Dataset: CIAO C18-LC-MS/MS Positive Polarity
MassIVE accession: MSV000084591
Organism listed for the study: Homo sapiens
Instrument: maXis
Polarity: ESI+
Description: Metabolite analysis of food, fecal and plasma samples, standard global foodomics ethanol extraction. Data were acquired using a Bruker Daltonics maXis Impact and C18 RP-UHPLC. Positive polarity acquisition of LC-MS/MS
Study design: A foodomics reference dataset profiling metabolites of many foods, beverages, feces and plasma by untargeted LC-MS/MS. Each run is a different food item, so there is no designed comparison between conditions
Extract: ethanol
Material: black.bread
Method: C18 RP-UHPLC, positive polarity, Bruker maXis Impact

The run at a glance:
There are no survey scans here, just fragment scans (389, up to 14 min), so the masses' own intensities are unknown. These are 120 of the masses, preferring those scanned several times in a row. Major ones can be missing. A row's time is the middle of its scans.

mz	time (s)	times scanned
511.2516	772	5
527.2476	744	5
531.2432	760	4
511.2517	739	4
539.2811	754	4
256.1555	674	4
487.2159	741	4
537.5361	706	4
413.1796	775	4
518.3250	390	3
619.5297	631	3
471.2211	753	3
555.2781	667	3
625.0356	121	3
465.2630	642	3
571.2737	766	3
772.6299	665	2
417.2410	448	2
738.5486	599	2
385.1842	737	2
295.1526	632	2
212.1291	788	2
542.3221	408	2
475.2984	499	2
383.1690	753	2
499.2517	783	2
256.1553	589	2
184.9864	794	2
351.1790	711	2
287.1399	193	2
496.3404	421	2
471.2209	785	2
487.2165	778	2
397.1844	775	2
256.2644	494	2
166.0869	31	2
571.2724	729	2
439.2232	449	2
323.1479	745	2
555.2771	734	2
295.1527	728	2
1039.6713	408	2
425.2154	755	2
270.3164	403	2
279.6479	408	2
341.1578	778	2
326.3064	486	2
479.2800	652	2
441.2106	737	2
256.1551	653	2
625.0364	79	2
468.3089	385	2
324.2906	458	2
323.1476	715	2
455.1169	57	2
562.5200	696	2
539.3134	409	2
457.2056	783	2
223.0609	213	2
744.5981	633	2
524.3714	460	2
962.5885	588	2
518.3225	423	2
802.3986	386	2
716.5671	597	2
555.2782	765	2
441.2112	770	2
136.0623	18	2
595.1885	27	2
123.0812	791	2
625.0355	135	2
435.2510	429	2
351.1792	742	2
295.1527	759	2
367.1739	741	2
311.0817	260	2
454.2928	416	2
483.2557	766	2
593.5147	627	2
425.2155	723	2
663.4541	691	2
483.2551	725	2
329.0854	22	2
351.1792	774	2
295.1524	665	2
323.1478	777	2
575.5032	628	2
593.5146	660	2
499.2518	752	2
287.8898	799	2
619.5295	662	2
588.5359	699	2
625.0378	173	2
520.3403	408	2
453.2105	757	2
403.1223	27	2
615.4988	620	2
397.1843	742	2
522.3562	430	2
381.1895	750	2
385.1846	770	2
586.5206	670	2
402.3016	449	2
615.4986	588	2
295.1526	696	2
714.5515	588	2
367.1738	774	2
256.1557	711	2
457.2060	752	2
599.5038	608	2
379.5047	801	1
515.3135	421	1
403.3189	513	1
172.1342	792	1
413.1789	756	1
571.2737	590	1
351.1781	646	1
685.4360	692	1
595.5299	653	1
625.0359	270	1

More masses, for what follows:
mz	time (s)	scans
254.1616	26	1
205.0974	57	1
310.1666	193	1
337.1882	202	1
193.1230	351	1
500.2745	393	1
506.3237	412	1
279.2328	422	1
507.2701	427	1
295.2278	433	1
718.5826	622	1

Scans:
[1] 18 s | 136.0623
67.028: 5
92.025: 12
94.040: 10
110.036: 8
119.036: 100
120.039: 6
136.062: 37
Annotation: Neutral formula C5H5N5 ([M+H]+); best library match Adenine, SMILES Nc1ncnc2[nH]cnc12. Belongs to Imidazopyrimidines.
Assigned peaks: m/z 67.028 C3H3N2+ loss of C2H3N3; m/z 92.025 C4H2N3+ loss of CH4N2; m/z 94.040 C4H4N3+ loss of CH2N2; m/z 119.036 C5H3N4+ loss of NH3; m/z 136.062 C5H6N5+ (precursor)

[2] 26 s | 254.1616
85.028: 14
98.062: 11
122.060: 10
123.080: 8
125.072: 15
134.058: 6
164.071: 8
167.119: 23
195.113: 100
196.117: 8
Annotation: [M+H]+ of C11H19N5O2; a weak lead is Verpacamide A, NC(N)=NCCCC1NC(=O)C2CCCN2C1=O or something close to it. Class: Carboxylic acids and derivatives.
Assigned peaks: m/z 85.028 C4H5O2+; m/z 98.062 C5H8NO+; m/z 122.060 C7H8NO+; m/z 125.072 C6H9N2O+; m/z 164.071 C9H10NO2+ loss of C2H10N4; m/z 167.119 C9H15N2O+ loss of C2H5N3O

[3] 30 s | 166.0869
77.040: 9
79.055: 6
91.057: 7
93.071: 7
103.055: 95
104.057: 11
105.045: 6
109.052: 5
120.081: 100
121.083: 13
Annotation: Neutral formula C9H11NO2 ([M+H]+); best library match Phenylalanine, SMILES NC(Cc1ccccc1)C(=O)O. A positional isomer or stereoisomer could give the same spectrum. Compound class: Carboxylic acids and derivatives.
Assigned peaks: m/z 79.055 C6H7+ loss of C3H5NO2; m/z 93.071 C7H9+ loss of C2H3NO2; m/z 103.055 C8H7+ loss of CH5NO2; m/z 120.081 C8H10N+ phenylalanine immonium

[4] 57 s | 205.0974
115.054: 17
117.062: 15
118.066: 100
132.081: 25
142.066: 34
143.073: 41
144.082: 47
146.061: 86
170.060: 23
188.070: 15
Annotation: [M+H]+, C11H12N2O2, NC(Cc1c[nH]c2ccccc12)C(=O)O, Tryptophan [level 2] Regioisomers cannot be ruled out by MS2. (Organoheterocyclic compounds > Indoles and derivatives).
Assigned peaks: m/z 115.054 C9H7+ loss of C2H6N2O2; m/z 118.066 C8H8N+ loss of C3H5NO2; m/z 132.081 C9H10N+ loss of C2H3NO2; m/z 142.066 C10H8N+ loss of CH5NO2; m/z 144.082 C10H10N+ loss of CH3NO2; m/z 146.061 C9H8NO+ loss of C2H5NO; m/z 170.060 C11H8NO+ loss of H2O + NH3; m/z 188.070 C11H10NO2+ loss of NH3

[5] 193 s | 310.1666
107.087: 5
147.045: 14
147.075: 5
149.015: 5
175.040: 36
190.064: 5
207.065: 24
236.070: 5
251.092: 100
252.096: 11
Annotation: Putatively Sinapine (C16H24NO5, [M]+): COc1cc(C=CC(=O)OCC[N+](C)(C)C)cc(OC)c1O. (Phenylpropanoids and polyketides / Cinnamic acids and derivatives).
Assigned peaks: m/z 147.045 C9H7O2+ coumaroyl acylium; m/z 207.065 C11H11O4+; m/z 251.092 C13H15O5+ loss of C3H9N

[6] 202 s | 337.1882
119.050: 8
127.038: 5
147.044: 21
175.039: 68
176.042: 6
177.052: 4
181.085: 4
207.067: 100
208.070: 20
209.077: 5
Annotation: Tentatively Sinapoylagmatine, COc1cc(C=CC(=O)NCCCCN=C(N)N)cc(OC)c1O (C16H24N4O4, [M+H]+). Class: Cinnamic acids and derivatives.
Structure candidates for C16H24N4O4 [M+H]+, most likely first: 65% Sinapoylagmatine, COc1cc(C=CC(=O)NCCCCN=C(N)N)cc(OC)c1O; 35% none of these
Assigned peaks: m/z 119.050 C8H7O+; m/z 147.044 C9H7O2+; m/z 175.039 C10H7O3+; m/z 207.067 C11H11O4+

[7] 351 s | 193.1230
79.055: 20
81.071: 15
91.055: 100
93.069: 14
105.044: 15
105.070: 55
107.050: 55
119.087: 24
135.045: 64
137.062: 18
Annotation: Tentatively Senkyunolide A, CCCCC1OC(=O)C2=C1CCC=C2 (C12H16O2, [M+H]+). A better scan would help confirm this.
Structure candidates for C12H16O2 [M+H]+, most likely first: 52% Senkyunolide A, CCCCC1OC(=O)C2=C1CCC=C2; 4% 3-butan-2-yl-4,5-dihydro-3H-2-benzofuran-1-one, CCC(C)C1OC(=O)C2=C1CCC=C2; 44% none of these
Assigned peaks: m/z 79.055 C6H7+; m/z 81.071 C6H9+; m/z 91.055 C7H7+; m/z 93.069 C7H9+; m/z 105.070 C8H9+ loss of C4H8O2; m/z 107.050 C7H7O+ loss of C5H10O; m/z 119.087 C9H11+ loss of C3H6O2; m/z 135.045 C8H7O2+ loss of C4H10

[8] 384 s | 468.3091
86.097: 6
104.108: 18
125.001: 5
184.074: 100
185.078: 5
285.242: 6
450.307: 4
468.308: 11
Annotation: LPC 14:0, C22H46NO7P, [M+H]+; lysophosphatidylcholine by its class-specific fragments. The spectrum gives chain length, not branching or attachment site.
Assigned peaks: m/z 86.097 C5H12N+; m/z 104.108 C5H14NO+; m/z 125.001 C2H6O4P+; m/z 184.074 C5H15NO4P+; m/z 285.242 C17H33O3+; m/z 468.308 C22H47NO7P+ (precursor)

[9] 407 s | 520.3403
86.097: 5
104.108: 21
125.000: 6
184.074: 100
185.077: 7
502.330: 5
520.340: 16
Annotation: Level 3: LPC 18:2 | C26H50NO7P | [M+H]+.
Assigned peaks: m/z 86.097 C5H12N+; m/z 104.108 C5H14NO+; m/z 125.000 C2H6O4P+; m/z 184.074 C5H15NO4P+; m/z 502.330 C26H49NO6P+ loss of H2O; m/z 520.340 C26H51NO7P+ (precursor)

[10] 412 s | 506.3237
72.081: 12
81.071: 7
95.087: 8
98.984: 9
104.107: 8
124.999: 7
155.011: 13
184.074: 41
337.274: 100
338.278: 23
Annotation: LPC 17:2, C25H48NO7P, [M+H]+; lysophosphatidylcholine by its class-specific fragments. Double-bond position and branching are not determined.
Assigned peaks: m/z 72.081 C4H10N+; m/z 81.071 C6H9+; m/z 95.087 C7H11+; m/z 98.984 H4O4P+; m/z 104.107 C5H14NO+; m/z 155.011 C3H8O5P+; m/z 184.074 C5H15NO4P+; m/z 337.274 C21H37O3+

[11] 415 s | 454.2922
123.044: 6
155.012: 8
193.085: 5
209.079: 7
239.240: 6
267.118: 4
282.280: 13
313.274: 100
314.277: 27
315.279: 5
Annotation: lysophosphatidylethanolamine; LPE 16:0; C21H44NO7P; [M+H]+.
Assigned peaks: m/z 155.012 C3H8O5P+; m/z 193.085 C11H13O3+; m/z 239.240 C16H31O+; m/z 282.280 C18H36NO+; m/z 313.274 C19H37O3+

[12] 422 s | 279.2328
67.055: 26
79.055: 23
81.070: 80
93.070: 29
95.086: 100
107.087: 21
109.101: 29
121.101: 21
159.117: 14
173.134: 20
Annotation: C18H30O2, [M+H]+: FA 18:3 or an isomer (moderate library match). The chain is known only by its carbons and double bonds. Belongs to fatty acid.
Assigned peaks: m/z 67.055 C5H7+; m/z 79.055 C6H7+; m/z 81.070 C6H9+; m/z 93.070 C7H9+; m/z 95.086 C7H11+; m/z 107.087 C8H11+; m/z 109.101 C8H13+; m/z 121.101 C9H13+

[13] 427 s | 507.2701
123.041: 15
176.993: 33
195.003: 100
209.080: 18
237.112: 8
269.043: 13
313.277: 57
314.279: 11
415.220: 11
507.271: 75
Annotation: A weak lead: LPG 16:0, C22H45O9P, [M+Na]+.
Assigned peaks: m/z 176.993 C3H7NaO5P+; m/z 195.003 C3H9NaO6P+; m/z 313.277 C19H37O3+; m/z 507.271 C22H45NaO9P+ (precursor)

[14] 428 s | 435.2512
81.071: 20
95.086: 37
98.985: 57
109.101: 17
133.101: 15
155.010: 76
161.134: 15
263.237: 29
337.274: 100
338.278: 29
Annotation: A weak lead: LPA 18:2, C21H39O7P, [M+H]+.
Assigned peaks: m/z 81.071 C6H9+; m/z 95.086 C7H11+; m/z 98.985 H4O4P+; m/z 109.101 C8H13+; m/z 133.101 C10H13+; m/z 155.010 C3H8O5P+; m/z 161.134 C12H17+; m/z 263.237 C18H31O+; m/z 337.274 C21H37O3+ loss of H3PO4

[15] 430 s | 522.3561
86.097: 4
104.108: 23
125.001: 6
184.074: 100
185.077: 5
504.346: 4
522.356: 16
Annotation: LPC 18:1, C26H52NO7P, [M+H]+; lysophosphatidylcholine by its class-specific fragments. The chain is known only by its carbons and double bonds.
Assigned peaks: m/z 86.097 C5H12N+; m/z 104.108 C5H14NO+; m/z 125.001 C2H6O4P+; m/z 184.074 C5H15NO4P+; m/z 504.346 C26H51NO6P+ loss of H2O; m/z 522.356 C26H53NO7P+ (precursor)

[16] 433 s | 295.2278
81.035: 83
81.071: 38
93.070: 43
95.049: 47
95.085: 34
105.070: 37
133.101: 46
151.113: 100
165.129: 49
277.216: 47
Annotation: A weak lead: FA 18:3;O, C18H30O3, [M+H]+.
Assigned peaks: m/z 81.035 C5H5O+; m/z 81.071 C6H9+; m/z 93.070 C7H9+; m/z 95.049 C6H7O+; m/z 95.085 C7H11+; m/z 105.070 C8H9+; m/z 133.101 C10H13+; m/z 151.113 C10H15O+; m/z 165.129 C11H17O+; m/z 277.216 C18H29O2+ loss of H2O

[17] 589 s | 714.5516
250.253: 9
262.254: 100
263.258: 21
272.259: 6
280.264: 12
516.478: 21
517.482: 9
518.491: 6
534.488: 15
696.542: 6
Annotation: A weak lead: HexCer 34:2;O3, C40H75NO9, [M+H]+.
Assigned peaks: m/z 250.253 C17H32N+; m/z 262.254 C18H32N+; m/z 272.259 C16H34NO2+; m/z 280.264 C18H34NO+; m/z 516.478 C34H62NO2+; m/z 534.488 C34H64NO3+; m/z 696.542 C40H74NO8+ loss of H2O

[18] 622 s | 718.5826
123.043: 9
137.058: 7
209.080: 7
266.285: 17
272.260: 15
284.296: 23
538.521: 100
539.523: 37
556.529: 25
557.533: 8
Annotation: Probably HexCer 34:0;O3, C40H79NO9, as [M+H]+.
Assigned peaks: m/z 266.285 C18H36N+; m/z 272.260 C16H34NO2+; m/z 284.296 C18H38NO+; m/z 538.521 C34H68NO3+; m/z 556.529 C34H70NO4+

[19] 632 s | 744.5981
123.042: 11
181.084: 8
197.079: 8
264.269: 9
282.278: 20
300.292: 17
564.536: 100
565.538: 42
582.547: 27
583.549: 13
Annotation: Lipid HexCer 36:1;O3 (C42H81NO9, [M+H]+); chains and positions are not fixed.
Assigned peaks: m/z 264.269 C18H34N+; m/z 300.292 C18H38NO2+; m/z 564.536 C36H70NO3+; m/z 582.547 C36H72NO4+

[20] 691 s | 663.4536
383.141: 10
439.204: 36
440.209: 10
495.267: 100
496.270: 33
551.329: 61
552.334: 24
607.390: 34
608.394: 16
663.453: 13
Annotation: Neutral formula C42H63O4P ([M+H]+); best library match Tris(2,4-di-tert-butylphenyl)phosphate, SMILES c1cc(OP(=O)(Oc2ccc(C(C)(C)C)cc2C(C)(C)C)Oc2ccc(C(C)(C)C)cc2C(C)(C)C)c(C(C)(C)C)cc1C(C)(C)C. Class: Organic acids and derivatives / Organic phosphoric acids and derivatives.
Assigned peaks: m/z 383.141 C22H24O4P+; m/z 439.204 C26H32O4P+; m/z 495.267 C30H40O4P+; m/z 551.329 C34H48O4P+; m/z 607.390 C38H56O4P+ loss of C4H8; m/z 663.453 C42H64O4P+ (precursor)

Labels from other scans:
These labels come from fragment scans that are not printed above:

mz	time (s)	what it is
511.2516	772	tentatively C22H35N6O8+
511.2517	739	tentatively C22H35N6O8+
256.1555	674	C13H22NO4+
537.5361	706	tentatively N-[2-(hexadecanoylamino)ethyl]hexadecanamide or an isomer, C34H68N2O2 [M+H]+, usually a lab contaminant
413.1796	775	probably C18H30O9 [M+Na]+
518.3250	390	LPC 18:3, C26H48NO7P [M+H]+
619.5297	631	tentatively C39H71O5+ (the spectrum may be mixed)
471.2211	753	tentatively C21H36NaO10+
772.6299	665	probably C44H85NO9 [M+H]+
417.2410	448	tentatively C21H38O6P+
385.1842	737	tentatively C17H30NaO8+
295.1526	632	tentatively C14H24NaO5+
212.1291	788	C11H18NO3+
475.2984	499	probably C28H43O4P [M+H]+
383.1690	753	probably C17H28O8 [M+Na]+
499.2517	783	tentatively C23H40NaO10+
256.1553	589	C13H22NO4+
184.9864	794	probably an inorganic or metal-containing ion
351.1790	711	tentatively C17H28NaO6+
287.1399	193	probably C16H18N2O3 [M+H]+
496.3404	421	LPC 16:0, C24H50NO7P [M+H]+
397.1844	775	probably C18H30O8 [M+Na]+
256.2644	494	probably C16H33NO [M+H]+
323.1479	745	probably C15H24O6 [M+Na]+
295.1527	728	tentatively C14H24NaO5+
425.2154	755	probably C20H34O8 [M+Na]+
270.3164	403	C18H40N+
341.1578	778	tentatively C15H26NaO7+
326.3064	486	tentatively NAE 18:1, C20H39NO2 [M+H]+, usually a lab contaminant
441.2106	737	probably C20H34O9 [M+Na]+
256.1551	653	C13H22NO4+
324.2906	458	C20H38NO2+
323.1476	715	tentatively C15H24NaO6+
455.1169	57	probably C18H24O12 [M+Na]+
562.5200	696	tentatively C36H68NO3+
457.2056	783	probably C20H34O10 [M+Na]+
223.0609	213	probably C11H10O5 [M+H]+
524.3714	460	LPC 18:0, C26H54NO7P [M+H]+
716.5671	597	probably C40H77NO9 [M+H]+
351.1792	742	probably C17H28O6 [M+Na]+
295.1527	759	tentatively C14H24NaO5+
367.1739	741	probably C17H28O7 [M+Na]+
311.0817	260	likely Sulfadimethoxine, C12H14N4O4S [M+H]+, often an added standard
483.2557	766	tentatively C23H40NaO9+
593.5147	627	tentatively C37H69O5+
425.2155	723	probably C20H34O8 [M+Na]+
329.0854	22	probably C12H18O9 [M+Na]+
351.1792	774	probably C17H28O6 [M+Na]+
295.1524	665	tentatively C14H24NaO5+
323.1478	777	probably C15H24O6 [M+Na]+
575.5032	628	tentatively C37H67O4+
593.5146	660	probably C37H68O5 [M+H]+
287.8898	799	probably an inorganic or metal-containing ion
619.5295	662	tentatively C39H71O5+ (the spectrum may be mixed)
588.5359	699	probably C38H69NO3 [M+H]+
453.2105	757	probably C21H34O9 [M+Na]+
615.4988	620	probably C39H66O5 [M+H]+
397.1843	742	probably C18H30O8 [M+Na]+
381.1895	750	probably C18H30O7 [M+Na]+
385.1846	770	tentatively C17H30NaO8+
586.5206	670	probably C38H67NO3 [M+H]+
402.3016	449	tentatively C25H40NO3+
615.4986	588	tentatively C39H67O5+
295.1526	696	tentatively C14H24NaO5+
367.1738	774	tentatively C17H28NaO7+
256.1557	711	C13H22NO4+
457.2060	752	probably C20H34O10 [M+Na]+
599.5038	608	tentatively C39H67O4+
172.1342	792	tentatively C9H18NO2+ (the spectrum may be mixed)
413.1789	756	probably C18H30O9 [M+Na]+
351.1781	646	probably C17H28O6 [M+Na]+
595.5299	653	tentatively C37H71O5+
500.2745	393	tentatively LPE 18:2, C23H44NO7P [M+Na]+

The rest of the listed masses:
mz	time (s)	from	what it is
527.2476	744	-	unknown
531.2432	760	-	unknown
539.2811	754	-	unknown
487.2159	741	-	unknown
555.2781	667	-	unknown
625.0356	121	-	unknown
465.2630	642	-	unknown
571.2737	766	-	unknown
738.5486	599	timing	probably [M+Na]+ of the molecule that gives 716.5671 (C40H77NO9)
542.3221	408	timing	probably [M+Na]+ of the molecule that gives 520.3403 (LPC 18:2)
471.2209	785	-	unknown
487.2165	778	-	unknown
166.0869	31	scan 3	putatively Phenylalanine, C9H11NO2 [M+H]+
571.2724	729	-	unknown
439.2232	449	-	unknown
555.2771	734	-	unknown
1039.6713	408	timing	probably [2M+H]+ of the molecule that gives 520.3403 (LPC 18:2)
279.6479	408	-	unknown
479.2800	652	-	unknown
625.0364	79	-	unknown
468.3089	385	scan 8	LPC 14:0, C22H46NO7P [M+H]+
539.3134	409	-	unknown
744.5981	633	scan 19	HexCer 36:1;O3, C42H81NO9 [M+H]+
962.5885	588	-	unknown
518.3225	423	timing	probably [M+Na]+ of the molecule that gives 496.3404 (LPC 16:0)
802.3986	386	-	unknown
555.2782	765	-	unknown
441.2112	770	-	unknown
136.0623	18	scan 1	putatively Adenine, C5H5N5 [M+H]+
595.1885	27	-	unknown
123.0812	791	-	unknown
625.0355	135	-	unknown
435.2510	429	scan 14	tentatively LPA 18:2, C21H39O7P [M+H]+
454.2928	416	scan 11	LPE 16:0, C21H44NO7P [M+H]+
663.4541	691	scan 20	putatively Tris(2,4-di-tert-butylphenyl)phosphate, C42H63O4P [M+H]+, usually a lab contaminant
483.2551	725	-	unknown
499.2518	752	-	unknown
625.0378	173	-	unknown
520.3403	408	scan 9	LPC 18:2, C26H50NO7P [M+H]+
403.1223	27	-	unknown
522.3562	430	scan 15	LPC 18:1, C26H52NO7P [M+H]+
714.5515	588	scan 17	tentatively HexCer 34:2;O3, C40H75NO9 [M+H]+
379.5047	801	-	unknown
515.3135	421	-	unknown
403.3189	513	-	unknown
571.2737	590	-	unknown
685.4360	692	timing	probably [M+Na]+ of the molecule that gives 663.4541 (putatively Tris(2,4-di-tert-butylphenyl)phosphate), usually a lab contaminant
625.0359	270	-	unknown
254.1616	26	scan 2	tentatively Verpacamide A or an isomer, C11H19N5O2 [M+H]+
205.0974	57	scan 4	putatively Tryptophan, C11H12N2O2 [M+H]+
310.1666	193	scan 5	putatively Sinapine, C16H24NO5 [M]+
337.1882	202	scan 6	tentatively Sinapoylagmatine, C16H24N4O4 [M+H]+
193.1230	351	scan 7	tentatively Senkyunolide A, C12H16O2 [M+H]+
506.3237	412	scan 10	LPC 17:2, C25H48NO7P [M+H]+
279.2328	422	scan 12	tentatively FA 18:3 or an isomer, C18H30O2 [M+H]+
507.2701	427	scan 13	tentatively LPG 16:0, C22H45O9P [M+Na]+
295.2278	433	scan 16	tentatively FA 18:3;O, C18H30O3 [M+H]+
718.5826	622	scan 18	likely HexCer 34:0;O3, C40H79NO9 [M+H]+

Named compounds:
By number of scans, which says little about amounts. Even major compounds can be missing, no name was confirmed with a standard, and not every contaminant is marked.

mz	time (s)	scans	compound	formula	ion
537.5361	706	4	tentatively N-[2-(hexadecanoylamino)ethyl]hexadecanamide or an isomer, usually a lab contaminant	C34H68N2O2	[M+H]+
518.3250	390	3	LPC 18:3	C26H48NO7P	[M+H]+
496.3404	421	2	LPC 16:0	C24H50NO7P	[M+H]+
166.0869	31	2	putatively Phenylalanine	C9H11NO2	[M+H]+
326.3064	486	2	tentatively NAE 18:1, usually a lab contaminant	C20H39NO2	[M+H]+
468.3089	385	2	LPC 14:0	C22H46NO7P	[M+H]+
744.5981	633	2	HexCer 36:1;O3	C42H81NO9	[M+H]+
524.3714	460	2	LPC 18:0	C26H54NO7P	[M+H]+
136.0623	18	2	putatively Adenine	C5H5N5	[M+H]+
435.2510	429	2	tentatively LPA 18:2	C21H39O7P	[M+H]+
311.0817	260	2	likely Sulfadimethoxine, often an added standard	C12H14N4O4S	[M+H]+
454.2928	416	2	LPE 16:0	C21H44NO7P	[M+H]+
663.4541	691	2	putatively Tris(2,4-di-tert-butylphenyl)phosphate, usually a lab contaminant	C42H63O4P	[M+H]+
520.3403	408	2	LPC 18:2	C26H50NO7P	[M+H]+
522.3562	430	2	LPC 18:1	C26H52NO7P	[M+H]+
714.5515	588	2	tentatively HexCer 34:2;O3	C40H75NO9	[M+H]+
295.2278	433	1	tentatively FA 18:3;O	C18H30O3	[M+H]+
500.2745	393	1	tentatively LPE 18:2	C23H44NO7P	[M+Na]+
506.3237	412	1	LPC 17:2	C25H48NO7P	[M+H]+
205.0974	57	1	putatively Tryptophan	C11H12N2O2	[M+H]+
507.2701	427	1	tentatively LPG 16:0	C22H45O9P	[M+Na]+
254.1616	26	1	tentatively Verpacamide A or an isomer	C11H19N5O2	[M+H]+
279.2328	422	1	tentatively FA 18:3 or an isomer	C18H30O2	[M+H]+
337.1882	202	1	tentatively Sinapoylagmatine	C16H24N4O4	[M+H]+
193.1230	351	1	tentatively Senkyunolide A	C12H16O2	[M+H]+
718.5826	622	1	likely HexCer 34:0;O3	C40H79NO9	[M+H]+
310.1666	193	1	putatively Sinapine	C16H24NO5	[M]+